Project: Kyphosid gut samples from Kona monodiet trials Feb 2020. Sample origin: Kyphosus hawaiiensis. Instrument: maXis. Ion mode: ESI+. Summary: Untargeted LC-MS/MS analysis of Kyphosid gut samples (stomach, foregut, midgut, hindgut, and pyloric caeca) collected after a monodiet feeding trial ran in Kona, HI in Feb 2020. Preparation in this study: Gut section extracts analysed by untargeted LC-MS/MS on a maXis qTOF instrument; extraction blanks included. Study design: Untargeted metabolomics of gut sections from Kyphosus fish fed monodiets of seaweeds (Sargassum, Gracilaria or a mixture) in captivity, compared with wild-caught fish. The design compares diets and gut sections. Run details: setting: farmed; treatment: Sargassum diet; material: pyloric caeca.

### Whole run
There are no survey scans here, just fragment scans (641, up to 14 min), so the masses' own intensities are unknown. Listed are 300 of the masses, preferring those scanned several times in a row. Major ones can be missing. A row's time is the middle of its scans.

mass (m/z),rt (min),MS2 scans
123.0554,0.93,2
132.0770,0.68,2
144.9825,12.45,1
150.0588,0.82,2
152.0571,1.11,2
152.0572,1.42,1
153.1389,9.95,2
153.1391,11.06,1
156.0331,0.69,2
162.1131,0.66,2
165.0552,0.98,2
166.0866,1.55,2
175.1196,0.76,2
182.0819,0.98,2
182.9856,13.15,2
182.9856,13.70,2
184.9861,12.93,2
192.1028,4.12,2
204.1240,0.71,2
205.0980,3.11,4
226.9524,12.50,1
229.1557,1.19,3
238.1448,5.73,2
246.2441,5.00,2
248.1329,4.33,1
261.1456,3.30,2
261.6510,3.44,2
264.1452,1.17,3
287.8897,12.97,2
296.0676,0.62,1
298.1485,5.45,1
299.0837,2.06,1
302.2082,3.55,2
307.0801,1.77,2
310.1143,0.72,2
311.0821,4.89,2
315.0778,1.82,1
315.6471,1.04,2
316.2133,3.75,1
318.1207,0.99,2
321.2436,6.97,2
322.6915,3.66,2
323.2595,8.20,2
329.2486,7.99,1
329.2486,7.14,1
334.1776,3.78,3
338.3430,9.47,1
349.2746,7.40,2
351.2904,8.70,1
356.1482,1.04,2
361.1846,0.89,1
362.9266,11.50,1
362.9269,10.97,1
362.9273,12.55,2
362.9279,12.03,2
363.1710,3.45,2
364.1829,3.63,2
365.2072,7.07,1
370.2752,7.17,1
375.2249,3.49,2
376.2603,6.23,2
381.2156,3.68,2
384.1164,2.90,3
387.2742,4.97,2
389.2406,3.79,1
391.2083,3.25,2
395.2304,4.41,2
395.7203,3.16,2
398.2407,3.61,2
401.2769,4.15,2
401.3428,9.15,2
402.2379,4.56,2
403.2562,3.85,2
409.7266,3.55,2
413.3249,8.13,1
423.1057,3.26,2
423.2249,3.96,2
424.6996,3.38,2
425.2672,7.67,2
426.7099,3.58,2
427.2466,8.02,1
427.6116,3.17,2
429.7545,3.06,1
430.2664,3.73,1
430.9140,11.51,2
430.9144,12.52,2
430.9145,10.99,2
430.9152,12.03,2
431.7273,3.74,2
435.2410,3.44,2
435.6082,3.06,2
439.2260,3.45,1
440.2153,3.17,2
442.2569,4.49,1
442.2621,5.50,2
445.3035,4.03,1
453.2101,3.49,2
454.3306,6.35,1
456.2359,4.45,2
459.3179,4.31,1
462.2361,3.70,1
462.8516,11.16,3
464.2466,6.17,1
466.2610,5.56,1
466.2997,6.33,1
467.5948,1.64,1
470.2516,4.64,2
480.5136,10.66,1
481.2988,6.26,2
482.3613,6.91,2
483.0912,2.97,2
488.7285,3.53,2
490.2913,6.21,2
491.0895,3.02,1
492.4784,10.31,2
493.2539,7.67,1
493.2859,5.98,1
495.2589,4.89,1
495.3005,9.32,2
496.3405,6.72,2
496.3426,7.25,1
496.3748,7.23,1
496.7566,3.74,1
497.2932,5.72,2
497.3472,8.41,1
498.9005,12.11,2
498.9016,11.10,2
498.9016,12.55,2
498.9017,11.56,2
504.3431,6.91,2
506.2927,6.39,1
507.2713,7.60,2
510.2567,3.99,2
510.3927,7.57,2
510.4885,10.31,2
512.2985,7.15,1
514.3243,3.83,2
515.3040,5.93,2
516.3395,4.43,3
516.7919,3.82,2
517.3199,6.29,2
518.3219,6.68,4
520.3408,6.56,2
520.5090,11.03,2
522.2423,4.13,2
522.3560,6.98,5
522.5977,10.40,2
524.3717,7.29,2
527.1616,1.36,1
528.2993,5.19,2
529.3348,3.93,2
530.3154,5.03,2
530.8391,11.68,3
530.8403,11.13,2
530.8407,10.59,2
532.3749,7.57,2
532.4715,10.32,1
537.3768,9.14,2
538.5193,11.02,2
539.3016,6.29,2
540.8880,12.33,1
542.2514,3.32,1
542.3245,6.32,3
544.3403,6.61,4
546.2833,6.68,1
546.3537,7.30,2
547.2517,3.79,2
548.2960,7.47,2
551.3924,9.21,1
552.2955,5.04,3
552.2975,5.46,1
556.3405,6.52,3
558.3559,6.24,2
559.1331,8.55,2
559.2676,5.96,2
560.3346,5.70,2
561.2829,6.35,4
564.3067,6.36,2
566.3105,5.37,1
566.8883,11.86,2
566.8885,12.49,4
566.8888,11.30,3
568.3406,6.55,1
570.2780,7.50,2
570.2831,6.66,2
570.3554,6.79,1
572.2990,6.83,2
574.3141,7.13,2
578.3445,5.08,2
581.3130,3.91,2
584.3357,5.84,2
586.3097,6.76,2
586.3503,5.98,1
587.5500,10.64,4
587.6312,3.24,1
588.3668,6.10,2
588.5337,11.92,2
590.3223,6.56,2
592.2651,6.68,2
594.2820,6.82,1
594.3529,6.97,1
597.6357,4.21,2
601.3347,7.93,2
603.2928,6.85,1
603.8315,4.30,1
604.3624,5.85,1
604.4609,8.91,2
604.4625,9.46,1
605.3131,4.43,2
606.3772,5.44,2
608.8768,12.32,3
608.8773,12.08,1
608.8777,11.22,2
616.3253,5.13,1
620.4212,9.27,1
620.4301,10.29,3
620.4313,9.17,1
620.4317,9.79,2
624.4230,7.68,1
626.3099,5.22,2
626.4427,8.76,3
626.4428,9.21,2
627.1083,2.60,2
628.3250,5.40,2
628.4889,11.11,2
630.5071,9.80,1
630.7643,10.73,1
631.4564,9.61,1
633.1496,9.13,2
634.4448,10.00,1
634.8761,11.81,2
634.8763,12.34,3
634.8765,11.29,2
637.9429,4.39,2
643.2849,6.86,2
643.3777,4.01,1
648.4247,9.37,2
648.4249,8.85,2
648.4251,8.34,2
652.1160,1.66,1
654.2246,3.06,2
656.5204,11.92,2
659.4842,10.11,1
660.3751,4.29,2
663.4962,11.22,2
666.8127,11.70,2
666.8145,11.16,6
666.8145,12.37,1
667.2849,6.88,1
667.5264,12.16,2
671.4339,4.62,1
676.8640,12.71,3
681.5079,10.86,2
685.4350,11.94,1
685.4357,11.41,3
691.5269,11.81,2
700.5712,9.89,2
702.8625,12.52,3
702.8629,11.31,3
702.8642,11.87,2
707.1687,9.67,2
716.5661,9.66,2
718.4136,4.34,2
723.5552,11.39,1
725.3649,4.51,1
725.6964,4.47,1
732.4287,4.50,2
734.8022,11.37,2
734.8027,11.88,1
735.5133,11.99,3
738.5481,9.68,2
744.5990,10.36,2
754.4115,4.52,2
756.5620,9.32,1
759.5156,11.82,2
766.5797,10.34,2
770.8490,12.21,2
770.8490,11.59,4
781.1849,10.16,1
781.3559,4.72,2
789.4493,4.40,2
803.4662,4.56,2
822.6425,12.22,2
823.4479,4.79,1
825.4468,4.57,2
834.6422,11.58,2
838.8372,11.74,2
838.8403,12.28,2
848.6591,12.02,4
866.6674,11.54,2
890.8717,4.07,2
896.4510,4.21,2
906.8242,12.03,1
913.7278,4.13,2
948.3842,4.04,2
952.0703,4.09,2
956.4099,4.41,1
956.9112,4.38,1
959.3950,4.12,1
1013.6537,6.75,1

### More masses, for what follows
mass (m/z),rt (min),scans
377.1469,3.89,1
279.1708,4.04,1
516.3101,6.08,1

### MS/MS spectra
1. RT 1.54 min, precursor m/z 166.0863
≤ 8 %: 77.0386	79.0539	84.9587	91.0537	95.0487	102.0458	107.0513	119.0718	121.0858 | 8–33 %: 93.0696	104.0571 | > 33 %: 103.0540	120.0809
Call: Level 2: Phenylalanine | C9H11NO2 | [M+H]+ | NC(Cc1ccccc1)C(=O)O Regioisomers cannot be ruled out by MS2. Belongs to Carboxylic acids and derivatives.
Fragment ions:
  79.0539: C6H7+ from *c1ccccc1
  91.0537: C7H7+ benzyl/tropylium
  93.0696: C7H9+ from *Cc1ccccc1
  95.0487: C6H7O+ (loss of C3H5NO)
  103.0540: C8H7+ (loss of CH5NO2)
  120.0809: C8H10N+ phenylalanine immonium

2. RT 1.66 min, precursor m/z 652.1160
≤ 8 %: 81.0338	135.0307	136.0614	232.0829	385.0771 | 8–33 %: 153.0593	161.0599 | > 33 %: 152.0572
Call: Tentatively Cc1cn(C2CC(O)C(COP(=O)(O)OC3CC(n4cnc5c(=O)[nH]c(N)nc54)OC3COP(=O)(O)O)O2)c(=O)[nH]c1=O or a related isomer (C20H27N7O14P2, [M+H]+).
Chance of each structure for C20H27N7O14P2 [M+H]+:
  Cc1cn(C2CC(O)C(COP(=O)(O)OC3CC(n4cnc5c(=O)[nH]c(N)nc54)OC3COP(=O)(O)O)O2)c(=O)[nH]c1=O: 33%
  Cc1cn(C2CC(OP(=O)(O)OCC3OC(n4cnc5c(=O)[nH]c(N)nc54)CC3O)C(COP(=O)(O)O)O2)c(=O)[nH]c1=O: 18%
  Cc1cn(C2CC(OP(=O)(O)O)C(COP(=O)(O)O)(CC3OC(n4cnc5c(=O)[nH]c(N)nc54)CC3O)O2)c(=O)[nH]c1=O: 3%
  something else: 46%
Fragment ions:
  81.0338: C5H5O+
  135.0307: C5H3N4O+
  152.0572: C5H6N5O+

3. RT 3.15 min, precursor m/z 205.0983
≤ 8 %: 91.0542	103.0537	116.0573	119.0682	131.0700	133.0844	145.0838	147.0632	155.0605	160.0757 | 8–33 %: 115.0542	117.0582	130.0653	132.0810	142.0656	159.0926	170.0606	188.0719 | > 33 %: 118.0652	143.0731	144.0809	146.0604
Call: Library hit: Tryptophan; C11H12N2O2; [M+H]+; NC(Cc1c[nH]c2ccccc12)C(=O)O. Isomers are not excluded. Compound class: Indoles and derivatives.
Fragment ions:
  91.0542: C7H7+
  115.0542: C9H7+ (loss of C2H6N2O2)
  117.0582: C8H7N+•
  118.0652: C8H8N+ from *c1c[nH]c2ccccc12
  130.0653: C9H8N+ indolylmethyl (quinolinium)
  132.0810: C9H10N+ from *Cc1c[nH]c2ccccc12
  142.0656: C10H8N+ (loss of CH5NO2)
  143.0731: C10H9N+•
  144.0809: C10H10N+ (loss of CH3NO2)
  146.0604: C9H8NO+ (loss of C2H5NO)
  159.0926: C10H11N2+ tryptophan immonium
  170.0606: C11H8NO+ (loss of H2O + NH3)
  188.0719: C11H10NO2+ (loss of NH3)

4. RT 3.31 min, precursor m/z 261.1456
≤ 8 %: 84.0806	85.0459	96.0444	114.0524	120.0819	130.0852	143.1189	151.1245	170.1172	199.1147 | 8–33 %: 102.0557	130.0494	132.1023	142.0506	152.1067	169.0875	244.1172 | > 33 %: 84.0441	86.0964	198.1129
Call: [M+H]+ of gamma-Glutamylleucine (C11H20N2O5); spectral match. C(=O)(CCC(N)C(=O)O)NC(CC(C)C)C(=O)O No standard was run, so an isomer is possible. Compound class: Organic acids and derivatives / Carboxylic acids and derivatives.
Fragment ions:
  84.0441: C4H6NO+
  86.0964: C5H12N+
  130.0494: C5H8NO3+
  132.1023: C6H14NO2+
  142.0506: C6H8NO3+
  152.1067: C9H14NO+
  170.1172: C9H16NO2+ (loss of C2H5NO3)
  198.1129: C10H16NO3+ (loss of CH5NO2)

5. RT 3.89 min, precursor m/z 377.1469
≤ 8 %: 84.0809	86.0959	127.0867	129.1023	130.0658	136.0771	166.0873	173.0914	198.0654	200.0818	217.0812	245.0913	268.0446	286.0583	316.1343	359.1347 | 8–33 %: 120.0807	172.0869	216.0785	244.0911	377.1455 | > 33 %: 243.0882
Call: Tentative: Riboflavin (C17H20N4O6, [M+H]+), Cc1cc2nc3c(=O)[nH]c(=O)nc-3n(CC(O)C(O)C(O)CO)c2cc1C, or a close isomer.
Fragment ions:
  172.0869: C10H10N3+
  198.0654: C11H8N3O+
  200.0818: C11H10N3O+
  359.1347: C17H19N4O5+ (loss of H2O)
  377.1455: C17H21N4O6+ precursor

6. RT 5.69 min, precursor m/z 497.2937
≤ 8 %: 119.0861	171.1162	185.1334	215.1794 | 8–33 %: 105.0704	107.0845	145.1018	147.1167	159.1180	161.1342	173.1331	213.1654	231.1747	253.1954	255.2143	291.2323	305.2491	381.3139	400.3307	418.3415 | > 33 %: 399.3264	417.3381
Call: Putatively CARP toxin (C27H48O8S, [M+H-2H2O]+): CC(CCCC(CO)COS(=O)(=O)O)C1CCC2C3C(O)CC4CC(O)CCC4(C)C3CC(O)C12C No standard was run, so an isomer is possible. Class: Lipids and lipid-like molecules > Steroids and steroid derivatives.
Fragment ions:
  105.0704: C8H9+
  107.0845: C8H11+
  119.0861: C9H11+
  145.1018: C11H13+
  147.1167: C11H15+
  159.1180: C12H15+
  171.1162: C13H15+
  173.1331: C13H17+
  185.1334: C14H17+
  213.1654: C16H21+
  215.1794: C16H23+
  231.1747: C16H23O+
  253.1954: C19H25+
  255.2143: C16H31S+
  291.2323: C19H31O2+
  399.3264: C27H43O2+ (loss of H2O4S)
  417.3381: C27H45O3+ (loss of SO3)

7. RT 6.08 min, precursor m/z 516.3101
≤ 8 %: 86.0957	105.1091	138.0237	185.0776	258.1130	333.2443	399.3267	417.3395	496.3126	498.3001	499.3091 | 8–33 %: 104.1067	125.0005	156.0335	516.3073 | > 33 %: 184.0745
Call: LPC 18:4, C26H46NO7P, [M+H]+; lysophosphatidylcholine by its class-specific fragments.
Fragment ions:
  86.0957: C5H12N+
  104.1067: C5H14NO+
  125.0005: C2H6O4P+
  498.3001: C26H45NO6P+ (loss of H2O)
  516.3073: C26H47NO7P+ precursor

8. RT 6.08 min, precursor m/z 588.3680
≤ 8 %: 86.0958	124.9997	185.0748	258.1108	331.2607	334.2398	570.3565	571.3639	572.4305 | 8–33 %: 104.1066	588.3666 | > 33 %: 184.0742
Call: [M+H]+ of PC 22:3, C30H54NO8P.
Fragment ions:
  104.1066: C5H14NO+
  184.0742: C5H15NO4P+
  570.3565: C30H53NO7P+ (loss of H2O)
  588.3666: C30H55NO8P+ precursor

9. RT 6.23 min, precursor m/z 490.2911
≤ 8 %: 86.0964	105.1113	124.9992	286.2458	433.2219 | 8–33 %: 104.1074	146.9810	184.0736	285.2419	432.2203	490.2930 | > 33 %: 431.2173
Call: Level 3: C22H46NO7P | [M+Na]+ | LPC 14:0 or isomer.
Fragment ions:
  86.0964: C5H12N+
  104.1074: C5H14NO+
  146.9810: C2H5NaO4P+
  285.2419: C17H33O3+
  431.2173: C19H37NaO7P+ (loss of C3H9N)
  490.2930: C22H46NNaO7P+ precursor

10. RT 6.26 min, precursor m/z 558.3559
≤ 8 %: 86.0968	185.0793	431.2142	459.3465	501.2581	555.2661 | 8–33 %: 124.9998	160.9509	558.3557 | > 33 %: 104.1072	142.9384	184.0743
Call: Fragments are those of a lysophosphatidylcholine. Mass fits LPC 21:4, C29H52NO7P, as [M+H]+. The chain is known only by its carbons and double bonds.
Fragment ions:
  86.0968: C5H12N+
  104.1072: C5H14NO+
  124.9998: C2H6O4P+
  184.0743: C5H15NO4P+
  558.3557: C29H53NO7P+ precursor

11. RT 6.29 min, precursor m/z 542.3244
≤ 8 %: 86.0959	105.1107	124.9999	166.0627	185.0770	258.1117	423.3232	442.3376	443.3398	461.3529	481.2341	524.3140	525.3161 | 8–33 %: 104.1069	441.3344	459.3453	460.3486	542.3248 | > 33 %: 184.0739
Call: LPC 20:5, C28H48NO7P, [M+H]+; lysophosphatidylcholine by its class-specific fragments.
Fragment ions:
  86.0959: C5H12N+
  104.1069: C5H14NO+
  124.9999: C2H6O4P+
  184.0739: C5H15NO4P+
  542.3248: C28H49NO7P+ precursor

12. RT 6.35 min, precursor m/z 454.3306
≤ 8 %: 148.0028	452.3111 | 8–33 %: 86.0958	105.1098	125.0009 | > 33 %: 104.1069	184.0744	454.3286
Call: Likely the lipid LPC O-14:0 (C22H48NO6P, [M+H]+).
Fragment ions:
  86.0958: C5H12N+
  104.1069: C5H14NO+
  125.0009: C2H6O4P+
  184.0744: C5H15NO4P+
  454.3286: C22H49NO6P+ precursor

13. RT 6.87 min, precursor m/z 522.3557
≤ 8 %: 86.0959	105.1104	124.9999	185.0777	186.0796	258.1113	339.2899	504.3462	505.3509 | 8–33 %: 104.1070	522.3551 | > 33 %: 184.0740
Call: lysophosphatidylcholine; LPC 18:1; C26H52NO7P; [M+H]+. Double-bond position and branching are not determined.
Fragment ions:
  86.0959: C5H12N+
  104.1070: C5H14NO+
  124.9999: C2H6O4P+
  184.0740: C5H15NO4P+
  339.2899: C21H39O3+
  522.3551: C26H53NO7P+ precursor

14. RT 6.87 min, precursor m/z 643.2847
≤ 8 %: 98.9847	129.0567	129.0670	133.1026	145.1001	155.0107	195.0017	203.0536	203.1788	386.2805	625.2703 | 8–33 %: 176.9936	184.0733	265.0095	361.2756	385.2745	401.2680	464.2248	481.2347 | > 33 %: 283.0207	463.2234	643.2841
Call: Likely the lipid LPI 20:4 (C29H49O12P, [M+Na]+).
Fragment ions:
  195.0017: C3H9NaO6P+
  203.0536: C6H12NaO6+
  203.1788: C15H23+
  361.2756: C23H37O3+
  385.2745: C25H37O3+
  463.2234: C23H37NaO6P+
  643.2841: C29H49NaO12P+ precursor

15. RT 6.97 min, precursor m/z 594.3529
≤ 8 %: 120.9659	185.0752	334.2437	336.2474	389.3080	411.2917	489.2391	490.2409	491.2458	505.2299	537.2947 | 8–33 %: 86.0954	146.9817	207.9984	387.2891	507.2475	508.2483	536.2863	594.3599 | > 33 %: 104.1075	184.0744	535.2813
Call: A weak lead: LPC 22:4, C30H54NO7P, [M+Na]+.
Fragment ions:
  86.0954: C5H12N+
  104.1075: C5H14NO+
  146.9817: C2H5NaO4P+
  207.9984: C3H8NNaO6P+
  411.2917: C27H39O3+
  507.2475: C25H41NaO7P+ (loss of C5H13N)
  535.2813: C27H45NaO7P+ (loss of C3H9N)
  537.2947: C27H47NaO7P+ (loss of C3H7N)
  594.3599: C30H54NNaO7P+ precursor

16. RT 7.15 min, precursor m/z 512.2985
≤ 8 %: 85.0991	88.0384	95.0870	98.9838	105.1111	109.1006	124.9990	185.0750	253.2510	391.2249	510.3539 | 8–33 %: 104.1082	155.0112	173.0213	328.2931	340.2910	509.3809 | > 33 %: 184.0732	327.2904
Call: Likely the lipid LPS 17:0 (C23H46NO9P, [M+H]+).
Fragment ions:
  88.0384: C3H6NO2+
  98.9838: H4O4P+
  155.0112: C3H8O5P+
  173.0213: C3H10O6P+
  184.0732: C5H15NO4P+
  327.2904: C20H39O3+
  391.2249: C19H36O6P+

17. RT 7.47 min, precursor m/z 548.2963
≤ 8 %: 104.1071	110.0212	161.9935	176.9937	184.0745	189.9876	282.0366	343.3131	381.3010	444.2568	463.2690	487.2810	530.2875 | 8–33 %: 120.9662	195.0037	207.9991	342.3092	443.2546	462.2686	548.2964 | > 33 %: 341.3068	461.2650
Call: A weak lead: LPS 18:0, C24H48NO9P, [M+Na]+.
Fragment ions:
  195.0037: C3H9NaO6P+
  207.9991: C3H8NNaO6P+
  341.3068: C21H41O3+
  381.3010: C23H41O4+
  487.2810: C23H45NaO7P+ (loss of CH3NO2)
  548.2964: C24H48NNaO9P+ precursor

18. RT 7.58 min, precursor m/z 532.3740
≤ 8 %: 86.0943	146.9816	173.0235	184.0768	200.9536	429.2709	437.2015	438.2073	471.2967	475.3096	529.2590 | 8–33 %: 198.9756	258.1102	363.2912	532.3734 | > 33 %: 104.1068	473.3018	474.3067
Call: C26H56NO6P, [M+Na]+: LPC O-18:0 or an isomer (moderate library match). Branching and the place of the chain on the backbone are not determined.
Fragment ions:
  104.1068: C5H14NO+
  146.9816: C2H5NaO4P+
  473.3018: C23H47NaO6P+ (loss of C3H9N)
  532.3734: C26H56NNaO6P+ precursor

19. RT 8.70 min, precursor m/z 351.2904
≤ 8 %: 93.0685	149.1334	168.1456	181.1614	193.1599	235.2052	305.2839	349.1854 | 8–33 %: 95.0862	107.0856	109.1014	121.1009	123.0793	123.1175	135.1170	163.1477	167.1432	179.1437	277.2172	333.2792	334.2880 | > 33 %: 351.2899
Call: Tentatively 3,4-Dimethyl-5-pentyl-2-furanundecanoic acid, CCCCCc1oc(CCCCCCCCCCC(=O)O)c(C)c1C or a related isomer (C22H38O3, [M+H]+).
Fragment ions:
  95.0862: C7H11+
  107.0856: C8H11+
  109.1014: C8H13+
  121.1009: C9H13+
  123.1175: C9H15+
  135.1170: C10H15+
  149.1334: C11H17+
  163.1477: C12H19+
  167.1432: C11H19O+
  179.1437: C12H19O+
  193.1599: C13H21O+
  235.2052: C16H27O+
  277.2172: C18H29O2+ (loss of C4H10O)
  305.2839: C21H37O+ (loss of CH2O2)
  333.2792: C22H37O2+ (loss of H2O)
  334.2880: C22H38O2+•
  351.2899: C22H39O3+ precursor

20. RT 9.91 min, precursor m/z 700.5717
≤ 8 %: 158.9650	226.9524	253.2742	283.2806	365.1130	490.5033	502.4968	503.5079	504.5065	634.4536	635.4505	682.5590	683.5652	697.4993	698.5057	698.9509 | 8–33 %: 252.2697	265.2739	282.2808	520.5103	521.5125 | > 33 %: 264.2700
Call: [M+H]+ of HexCer 18:1;O2/16:0, C40H77NO8 (rule-based lipid annotation).
Fragment ions:
  252.2697: C17H34N+
  264.2700: C18H34N+
  282.2808: C18H36NO+
  502.4968: C34H64NO+
  520.5103: C34H66NO2+
  682.5590: C40H76NO7+ (loss of H2O)

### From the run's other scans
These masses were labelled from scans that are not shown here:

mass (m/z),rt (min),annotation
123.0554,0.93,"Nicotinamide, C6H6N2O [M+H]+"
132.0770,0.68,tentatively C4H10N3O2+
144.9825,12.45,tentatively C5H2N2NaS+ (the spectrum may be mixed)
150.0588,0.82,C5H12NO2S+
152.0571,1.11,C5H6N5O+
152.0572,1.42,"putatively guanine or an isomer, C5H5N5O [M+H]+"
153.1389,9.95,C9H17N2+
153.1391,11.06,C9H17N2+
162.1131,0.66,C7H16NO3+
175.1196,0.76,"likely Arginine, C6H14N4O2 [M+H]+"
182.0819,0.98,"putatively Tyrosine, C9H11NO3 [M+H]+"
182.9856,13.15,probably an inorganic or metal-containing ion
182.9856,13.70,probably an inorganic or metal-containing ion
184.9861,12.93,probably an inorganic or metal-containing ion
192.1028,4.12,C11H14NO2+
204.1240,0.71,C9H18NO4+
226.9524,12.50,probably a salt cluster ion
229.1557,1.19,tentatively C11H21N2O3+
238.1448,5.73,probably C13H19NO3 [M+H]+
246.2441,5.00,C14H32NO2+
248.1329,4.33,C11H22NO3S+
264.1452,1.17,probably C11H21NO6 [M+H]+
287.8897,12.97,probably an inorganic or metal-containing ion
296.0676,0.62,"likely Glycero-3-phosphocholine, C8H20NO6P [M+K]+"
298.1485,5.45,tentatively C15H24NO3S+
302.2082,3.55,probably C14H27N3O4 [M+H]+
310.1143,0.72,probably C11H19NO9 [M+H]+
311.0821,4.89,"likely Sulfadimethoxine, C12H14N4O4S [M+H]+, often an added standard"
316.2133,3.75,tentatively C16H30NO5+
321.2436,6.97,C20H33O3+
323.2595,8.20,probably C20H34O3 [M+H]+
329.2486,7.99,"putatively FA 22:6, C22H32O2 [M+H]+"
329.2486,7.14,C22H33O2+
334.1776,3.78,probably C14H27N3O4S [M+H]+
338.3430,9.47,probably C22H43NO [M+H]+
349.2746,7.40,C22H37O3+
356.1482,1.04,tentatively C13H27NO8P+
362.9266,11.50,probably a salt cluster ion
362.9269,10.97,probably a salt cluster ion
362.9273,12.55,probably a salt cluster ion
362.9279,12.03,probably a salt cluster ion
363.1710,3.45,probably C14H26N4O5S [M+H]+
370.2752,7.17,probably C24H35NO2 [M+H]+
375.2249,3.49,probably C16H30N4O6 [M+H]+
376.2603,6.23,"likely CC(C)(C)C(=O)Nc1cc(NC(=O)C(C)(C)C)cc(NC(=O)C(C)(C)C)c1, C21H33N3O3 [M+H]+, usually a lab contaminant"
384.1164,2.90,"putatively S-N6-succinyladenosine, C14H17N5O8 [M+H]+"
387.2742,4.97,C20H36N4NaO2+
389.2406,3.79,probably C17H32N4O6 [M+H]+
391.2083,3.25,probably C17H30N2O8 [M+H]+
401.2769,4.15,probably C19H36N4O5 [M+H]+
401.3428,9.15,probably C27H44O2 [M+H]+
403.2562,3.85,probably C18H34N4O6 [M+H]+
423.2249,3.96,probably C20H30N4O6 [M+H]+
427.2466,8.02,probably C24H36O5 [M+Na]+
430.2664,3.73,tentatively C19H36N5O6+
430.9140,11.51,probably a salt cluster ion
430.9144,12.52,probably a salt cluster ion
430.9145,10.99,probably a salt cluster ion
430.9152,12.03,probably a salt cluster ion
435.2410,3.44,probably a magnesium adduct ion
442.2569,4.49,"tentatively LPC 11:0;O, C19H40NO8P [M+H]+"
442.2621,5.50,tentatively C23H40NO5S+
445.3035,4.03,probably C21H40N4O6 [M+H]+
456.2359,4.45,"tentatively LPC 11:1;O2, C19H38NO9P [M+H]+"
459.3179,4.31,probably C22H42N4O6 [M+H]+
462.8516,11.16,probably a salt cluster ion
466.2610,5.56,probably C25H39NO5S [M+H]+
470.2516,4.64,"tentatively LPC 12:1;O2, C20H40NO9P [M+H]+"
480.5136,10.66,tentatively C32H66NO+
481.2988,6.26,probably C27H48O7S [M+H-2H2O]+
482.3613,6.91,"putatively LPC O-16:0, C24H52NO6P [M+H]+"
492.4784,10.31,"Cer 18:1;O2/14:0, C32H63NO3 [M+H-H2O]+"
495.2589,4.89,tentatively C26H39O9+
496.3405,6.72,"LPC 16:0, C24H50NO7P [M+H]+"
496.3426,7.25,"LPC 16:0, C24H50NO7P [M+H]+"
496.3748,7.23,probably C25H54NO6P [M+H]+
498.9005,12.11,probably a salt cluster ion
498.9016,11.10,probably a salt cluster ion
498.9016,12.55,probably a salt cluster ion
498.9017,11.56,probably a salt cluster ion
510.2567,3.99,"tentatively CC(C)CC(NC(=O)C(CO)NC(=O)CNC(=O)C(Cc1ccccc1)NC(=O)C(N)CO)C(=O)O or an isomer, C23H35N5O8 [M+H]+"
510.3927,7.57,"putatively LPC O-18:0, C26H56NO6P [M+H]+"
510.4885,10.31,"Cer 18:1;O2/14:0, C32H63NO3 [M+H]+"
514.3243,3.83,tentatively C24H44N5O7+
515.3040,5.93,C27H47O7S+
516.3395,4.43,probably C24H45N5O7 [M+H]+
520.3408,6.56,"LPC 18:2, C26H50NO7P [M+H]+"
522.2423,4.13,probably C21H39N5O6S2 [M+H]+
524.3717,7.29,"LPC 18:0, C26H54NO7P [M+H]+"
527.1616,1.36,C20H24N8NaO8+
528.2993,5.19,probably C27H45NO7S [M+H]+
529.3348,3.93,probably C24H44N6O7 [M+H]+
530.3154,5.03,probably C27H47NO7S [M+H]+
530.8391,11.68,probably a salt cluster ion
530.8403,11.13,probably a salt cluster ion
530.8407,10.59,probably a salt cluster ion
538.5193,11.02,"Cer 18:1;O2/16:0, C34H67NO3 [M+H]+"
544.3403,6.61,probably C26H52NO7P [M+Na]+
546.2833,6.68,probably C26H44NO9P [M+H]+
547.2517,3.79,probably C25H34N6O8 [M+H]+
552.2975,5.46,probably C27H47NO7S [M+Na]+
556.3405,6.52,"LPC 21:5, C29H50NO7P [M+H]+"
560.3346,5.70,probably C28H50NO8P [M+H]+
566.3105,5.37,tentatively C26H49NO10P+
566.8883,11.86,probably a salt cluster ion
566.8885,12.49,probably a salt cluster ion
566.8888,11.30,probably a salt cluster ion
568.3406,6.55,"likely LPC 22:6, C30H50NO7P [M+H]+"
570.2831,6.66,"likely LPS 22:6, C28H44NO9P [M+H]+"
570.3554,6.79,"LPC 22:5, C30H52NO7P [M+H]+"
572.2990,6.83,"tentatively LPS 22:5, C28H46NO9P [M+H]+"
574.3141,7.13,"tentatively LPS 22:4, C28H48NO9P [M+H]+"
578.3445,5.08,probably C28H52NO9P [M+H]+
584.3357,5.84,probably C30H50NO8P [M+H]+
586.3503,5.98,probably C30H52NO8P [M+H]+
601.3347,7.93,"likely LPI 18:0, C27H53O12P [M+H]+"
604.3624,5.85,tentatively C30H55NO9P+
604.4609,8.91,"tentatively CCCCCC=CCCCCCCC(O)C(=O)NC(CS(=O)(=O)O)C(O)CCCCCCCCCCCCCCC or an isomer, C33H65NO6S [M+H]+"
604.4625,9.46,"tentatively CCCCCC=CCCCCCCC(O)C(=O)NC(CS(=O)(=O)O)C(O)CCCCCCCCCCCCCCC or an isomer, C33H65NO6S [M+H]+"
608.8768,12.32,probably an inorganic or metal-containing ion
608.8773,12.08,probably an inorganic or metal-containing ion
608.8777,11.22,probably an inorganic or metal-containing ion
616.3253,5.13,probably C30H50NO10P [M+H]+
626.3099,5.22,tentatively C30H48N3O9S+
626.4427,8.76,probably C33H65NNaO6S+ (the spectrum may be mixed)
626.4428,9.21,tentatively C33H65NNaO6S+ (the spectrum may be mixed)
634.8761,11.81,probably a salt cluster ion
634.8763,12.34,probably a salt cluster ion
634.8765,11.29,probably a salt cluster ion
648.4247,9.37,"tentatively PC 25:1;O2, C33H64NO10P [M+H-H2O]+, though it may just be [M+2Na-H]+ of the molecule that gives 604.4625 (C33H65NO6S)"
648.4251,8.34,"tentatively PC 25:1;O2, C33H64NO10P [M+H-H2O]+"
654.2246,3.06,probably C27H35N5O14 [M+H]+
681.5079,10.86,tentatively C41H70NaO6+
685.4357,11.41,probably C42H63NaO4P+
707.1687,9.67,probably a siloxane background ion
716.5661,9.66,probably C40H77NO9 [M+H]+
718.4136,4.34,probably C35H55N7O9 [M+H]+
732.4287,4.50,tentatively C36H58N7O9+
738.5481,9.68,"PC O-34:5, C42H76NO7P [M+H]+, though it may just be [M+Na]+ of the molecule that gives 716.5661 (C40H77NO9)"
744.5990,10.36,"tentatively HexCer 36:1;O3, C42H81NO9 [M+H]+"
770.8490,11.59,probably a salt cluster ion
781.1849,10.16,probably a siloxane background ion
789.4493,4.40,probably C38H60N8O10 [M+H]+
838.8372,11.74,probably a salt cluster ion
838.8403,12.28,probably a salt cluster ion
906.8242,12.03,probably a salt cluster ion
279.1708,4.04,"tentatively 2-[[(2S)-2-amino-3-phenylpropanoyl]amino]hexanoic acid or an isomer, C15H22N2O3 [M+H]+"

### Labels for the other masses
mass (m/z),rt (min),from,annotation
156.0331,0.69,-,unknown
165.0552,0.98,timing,probably [M+H-NH3]+ of the molecule that gives 182.0819 (putatively Tyrosine)
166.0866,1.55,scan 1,"putatively Phenylalanine, C9H11NO2 [M+H]+"
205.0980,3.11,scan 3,"putatively Tryptophan, C11H12N2O2 [M+H]+"
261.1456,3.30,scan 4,"putatively gamma-Glutamylleucine or an isomer, C11H20N2O5 [M+H]+"
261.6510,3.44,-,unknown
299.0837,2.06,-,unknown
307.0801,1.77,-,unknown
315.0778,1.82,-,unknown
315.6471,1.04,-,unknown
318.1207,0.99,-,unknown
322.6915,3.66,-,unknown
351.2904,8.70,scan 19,"tentatively 3,4-Dimethyl-5-pentyl-2-furanundecanoic acid or an isomer, C22H38O3 [M+H]+"
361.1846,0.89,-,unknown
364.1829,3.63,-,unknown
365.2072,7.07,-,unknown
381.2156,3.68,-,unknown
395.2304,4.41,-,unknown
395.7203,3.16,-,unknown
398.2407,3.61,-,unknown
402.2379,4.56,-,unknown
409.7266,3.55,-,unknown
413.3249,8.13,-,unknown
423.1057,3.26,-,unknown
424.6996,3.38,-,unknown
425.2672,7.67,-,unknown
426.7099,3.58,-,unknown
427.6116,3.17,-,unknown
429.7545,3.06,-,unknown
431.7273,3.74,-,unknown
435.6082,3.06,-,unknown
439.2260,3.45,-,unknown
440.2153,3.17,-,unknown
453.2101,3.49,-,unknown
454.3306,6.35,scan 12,"likely LPC O-14:0, C22H48NO6P [M+H]+"
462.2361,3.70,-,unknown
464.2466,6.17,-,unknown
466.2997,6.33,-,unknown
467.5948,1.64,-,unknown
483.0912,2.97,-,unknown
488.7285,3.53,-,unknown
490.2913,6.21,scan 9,"tentatively LPC 14:0 or an isomer, C22H46NO7P [M+Na]+"
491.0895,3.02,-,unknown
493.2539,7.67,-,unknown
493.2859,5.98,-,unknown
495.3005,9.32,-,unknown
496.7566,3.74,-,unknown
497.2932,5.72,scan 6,"putatively CARP toxin, C27H48O8S [M+H-2H2O]+"
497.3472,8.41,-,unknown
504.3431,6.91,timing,probably [M+Na]+ of the molecule that gives 482.3613 (putatively LPC O-16:0)
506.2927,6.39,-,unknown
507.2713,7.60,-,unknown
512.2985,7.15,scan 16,"likely LPS 17:0, C23H46NO9P [M+H]+"
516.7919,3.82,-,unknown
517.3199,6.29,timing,probably [M+H]+ of the molecule that gives 481.2988 (C27H48O7S)
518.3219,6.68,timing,probably [M+Na]+ of the molecule that gives 496.3405 (LPC 16:0)
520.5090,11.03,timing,probably [M+H-H2O]+ of the molecule that gives 538.5193 (Cer 18:1;O2/16:0)
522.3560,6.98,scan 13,"LPC 18:1, C26H52NO7P [M+H]+"
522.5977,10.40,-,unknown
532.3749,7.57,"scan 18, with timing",probably [M+Na]+ of the molecule that gives 510.3927 (putatively LPC O-18:0)
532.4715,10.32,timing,probably [M+Na]+ of the molecule that gives 510.4885 (Cer 18:1;O2/14:0)
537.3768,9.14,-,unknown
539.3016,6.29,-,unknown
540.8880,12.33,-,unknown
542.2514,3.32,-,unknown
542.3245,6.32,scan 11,"LPC 20:5, C28H48NO7P [M+H]+"
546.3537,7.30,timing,probably [M+Na]+ of the molecule that gives 524.3717 (LPC 18:0)
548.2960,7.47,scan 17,"tentatively LPS 18:0, C24H48NO9P [M+Na]+"
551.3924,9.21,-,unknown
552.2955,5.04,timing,probably [M+Na]+ of the molecule that gives 530.3154 (C27H47NO7S)
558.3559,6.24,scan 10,"LPC 21:4, C29H52NO7P [M+H]+"
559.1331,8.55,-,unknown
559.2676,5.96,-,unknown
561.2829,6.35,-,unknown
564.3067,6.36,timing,probably [M+Na]+ of the molecule that gives 542.3245 (LPC 20:5)
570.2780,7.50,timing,probably [M+2Na-H]+ of the molecule that gives 548.2960 (tentatively LPS 18:0)
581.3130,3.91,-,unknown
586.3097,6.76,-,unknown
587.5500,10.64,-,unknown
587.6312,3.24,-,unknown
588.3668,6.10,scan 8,"PC 22:3, C30H54NO8P [M+H]+"
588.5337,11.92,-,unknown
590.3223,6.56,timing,probably [M+Na]+ of the molecule that gives 568.3406 (likely LPC 22:6)
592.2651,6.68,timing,probably [M+Na]+ of the molecule that gives 570.2831 (likely LPS 22:6)
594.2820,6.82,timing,probably [M+Na]+ of the molecule that gives 572.2990 (tentatively LPS 22:5)
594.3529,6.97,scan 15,"tentatively LPC 22:4, C30H54NO7P [M+Na]+"
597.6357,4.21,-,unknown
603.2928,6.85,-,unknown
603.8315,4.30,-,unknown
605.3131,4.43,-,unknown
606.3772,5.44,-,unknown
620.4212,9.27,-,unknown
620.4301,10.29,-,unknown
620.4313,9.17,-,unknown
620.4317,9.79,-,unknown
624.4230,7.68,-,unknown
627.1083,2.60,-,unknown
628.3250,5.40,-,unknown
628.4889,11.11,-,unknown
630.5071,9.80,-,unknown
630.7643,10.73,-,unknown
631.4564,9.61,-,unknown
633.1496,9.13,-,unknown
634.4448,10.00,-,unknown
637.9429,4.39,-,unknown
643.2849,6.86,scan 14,"likely LPI 20:4, C29H49O12P [M+Na]+"
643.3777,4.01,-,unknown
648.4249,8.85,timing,probably [M+2Na-H]+ of the molecule that gives 604.4609 (C33H65NO6S)
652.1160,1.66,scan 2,"tentatively Cc1cn(C2CC(O)C(COP(=O)(O)OC3CC(n4cnc5c(=O)[nH]c(N)nc54)OC3COP(=O)(O)O)O2)c(=O)[nH]c1=O or an isomer, C20H27N7O14P2 [M+H]+"
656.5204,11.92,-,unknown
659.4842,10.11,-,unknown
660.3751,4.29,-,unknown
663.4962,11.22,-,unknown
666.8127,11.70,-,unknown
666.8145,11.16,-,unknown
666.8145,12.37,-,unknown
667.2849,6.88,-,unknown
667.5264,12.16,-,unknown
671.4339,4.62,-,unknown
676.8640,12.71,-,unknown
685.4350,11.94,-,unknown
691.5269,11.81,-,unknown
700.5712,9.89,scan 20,"HexCer 18:1;O2/16:0, C40H77NO8 [M+H]+"
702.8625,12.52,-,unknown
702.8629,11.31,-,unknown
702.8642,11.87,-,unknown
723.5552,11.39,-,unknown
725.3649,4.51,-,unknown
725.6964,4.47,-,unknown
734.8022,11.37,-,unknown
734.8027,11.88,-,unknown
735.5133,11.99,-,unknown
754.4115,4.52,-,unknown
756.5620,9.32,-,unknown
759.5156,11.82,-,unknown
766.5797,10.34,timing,probably [M+Na]+ of the molecule that gives 744.5990 (tentatively HexCer 36:1;O3)
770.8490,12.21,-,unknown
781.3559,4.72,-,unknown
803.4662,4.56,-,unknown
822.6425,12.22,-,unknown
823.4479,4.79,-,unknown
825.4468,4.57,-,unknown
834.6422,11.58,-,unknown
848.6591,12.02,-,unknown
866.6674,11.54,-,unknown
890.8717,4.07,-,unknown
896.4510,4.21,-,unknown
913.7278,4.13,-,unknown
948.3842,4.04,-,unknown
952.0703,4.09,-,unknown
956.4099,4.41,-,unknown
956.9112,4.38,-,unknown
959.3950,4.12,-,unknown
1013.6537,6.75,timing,probably [2M+Na]+ of the molecule that gives 496.3405 (LPC 16:0)
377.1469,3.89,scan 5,"tentatively Riboflavin or an isomer, C17H20N4O6 [M+H]+"
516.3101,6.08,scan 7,"LPC 18:4, C26H46NO7P [M+H]+"

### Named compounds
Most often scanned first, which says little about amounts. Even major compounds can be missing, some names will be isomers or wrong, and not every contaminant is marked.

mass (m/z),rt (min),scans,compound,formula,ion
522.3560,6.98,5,LPC 18:1,C26H52NO7P,[M+H]+
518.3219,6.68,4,LPC 16:0,C24H50NO7P,probably [M+Na]+
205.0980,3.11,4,putatively Tryptophan,C11H12N2O2,[M+H]+
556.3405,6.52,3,LPC 21:5,C29H50NO7P,[M+H]+
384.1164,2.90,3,putatively S-N6-succinyladenosine,C14H17N5O8,[M+H]+
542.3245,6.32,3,LPC 20:5,C28H48NO7P,[M+H]+
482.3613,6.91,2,putatively LPC O-16:0,C24H52NO6P,[M+H]+
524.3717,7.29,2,LPC 18:0,C26H54NO7P,[M+H]+
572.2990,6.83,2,tentatively LPS 22:5,C28H46NO9P,[M+H]+
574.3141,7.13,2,tentatively LPS 22:4,C28H48NO9P,[M+H]+
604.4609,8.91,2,tentatively CCCCCC=CCCCCCCC(O)C(=O)NC(CS(=O)(=O)O)C(O)CCCCCCCCCCCCCCC or an isomer,C33H65NO6S,[M+H]+
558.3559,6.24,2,LPC 21:4,C29H52NO7P,[M+H]+
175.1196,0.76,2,likely Arginine,C6H14N4O2,[M+H]+
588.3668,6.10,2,PC 22:3,C30H54NO8P,[M+H]+
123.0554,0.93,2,Nicotinamide,C6H6N2O,[M+H]+
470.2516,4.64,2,tentatively LPC 12:1;O2,C20H40NO9P,[M+H]+
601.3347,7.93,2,likely LPI 18:0,C27H53O12P,[M+H]+
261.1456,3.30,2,putatively gamma-Glutamylleucine or an isomer,C11H20N2O5,[M+H]+
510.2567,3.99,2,tentatively CC(C)CC(NC(=O)C(CO)NC(=O)CNC(=O)C(Cc1ccccc1)NC(=O)C(N)CO)C(=O)O or an isomer,C23H35N5O8,[M+H]+
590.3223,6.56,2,likely LPC 22:6,C30H50NO7P,probably [M+Na]+
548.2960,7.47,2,tentatively LPS 18:0,C24H48NO9P,[M+Na]+
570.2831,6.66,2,likely LPS 22:6,C28H44NO9P,[M+H]+
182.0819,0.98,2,putatively Tyrosine,C9H11NO3,[M+H]+
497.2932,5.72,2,putatively CARP toxin,C27H48O8S,[M+H-2H2O]+
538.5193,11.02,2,Cer 18:1;O2/16:0,C34H67NO3,[M+H]+
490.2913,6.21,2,tentatively LPC 14:0 or an isomer,C22H46NO7P,[M+Na]+
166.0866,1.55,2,putatively Phenylalanine,C9H11NO2,[M+H]+
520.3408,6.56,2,LPC 18:2,C26H50NO7P,[M+H]+
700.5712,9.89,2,HexCer 18:1;O2/16:0,C40H77NO8,[M+H]+
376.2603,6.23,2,"likely CC(C)(C)C(=O)Nc1cc(NC(=O)C(C)(C)C)cc(NC(=O)C(C)(C)C)c1, usually a lab contaminant",C21H33N3O3,[M+H]+
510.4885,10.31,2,Cer 18:1;O2/14:0,C32H63NO3,[M+H]+
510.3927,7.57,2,putatively LPC O-18:0,C26H56NO6P,[M+H]+
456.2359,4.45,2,tentatively LPC 11:1;O2,C19H38NO9P,[M+H]+
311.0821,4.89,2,"likely Sulfadimethoxine, often an added standard",C12H14N4O4S,[M+H]+
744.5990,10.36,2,tentatively HexCer 36:1;O3,C42H81NO9,[M+H]+
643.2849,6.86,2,likely LPI 20:4,C29H49O12P,[M+Na]+
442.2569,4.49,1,tentatively LPC 11:0;O,C19H40NO8P,[M+H]+
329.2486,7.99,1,putatively FA 22:6,C22H32O2,[M+H]+
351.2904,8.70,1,"tentatively 3,4-Dimethyl-5-pentyl-2-furanundecanoic acid or an isomer",C22H38O3,[M+H]+
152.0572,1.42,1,putatively guanine or an isomer,C5H5N5O,[M+H]+
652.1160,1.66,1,tentatively Cc1cn(C2CC(O)C(COP(=O)(O)OC3CC(n4cnc5c(=O)[nH]c(N)nc54)OC3COP(=O)(O)O)O2)c(=O)[nH]c1=O or an isomer,C20H27N7O14P2,[M+H]+
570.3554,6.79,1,LPC 22:5,C30H52NO7P,[M+H]+
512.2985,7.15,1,likely LPS 17:0,C23H46NO9P,[M+H]+
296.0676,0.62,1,likely Glycero-3-phosphocholine,C8H20NO6P,[M+K]+
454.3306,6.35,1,likely LPC O-14:0,C22H48NO6P,[M+H]+
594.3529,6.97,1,tentatively LPC 22:4,C30H54NO7P,[M+Na]+
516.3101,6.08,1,LPC 18:4,C26H46NO7P,[M+H]+
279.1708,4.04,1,tentatively 2-[[(2S)-2-amino-3-phenylpropanoyl]amino]hexanoic acid or an isomer,C15H22N2O3,[M+H]+
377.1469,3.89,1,tentatively Riboflavin or an isomer,C17H20N4O6,[M+H]+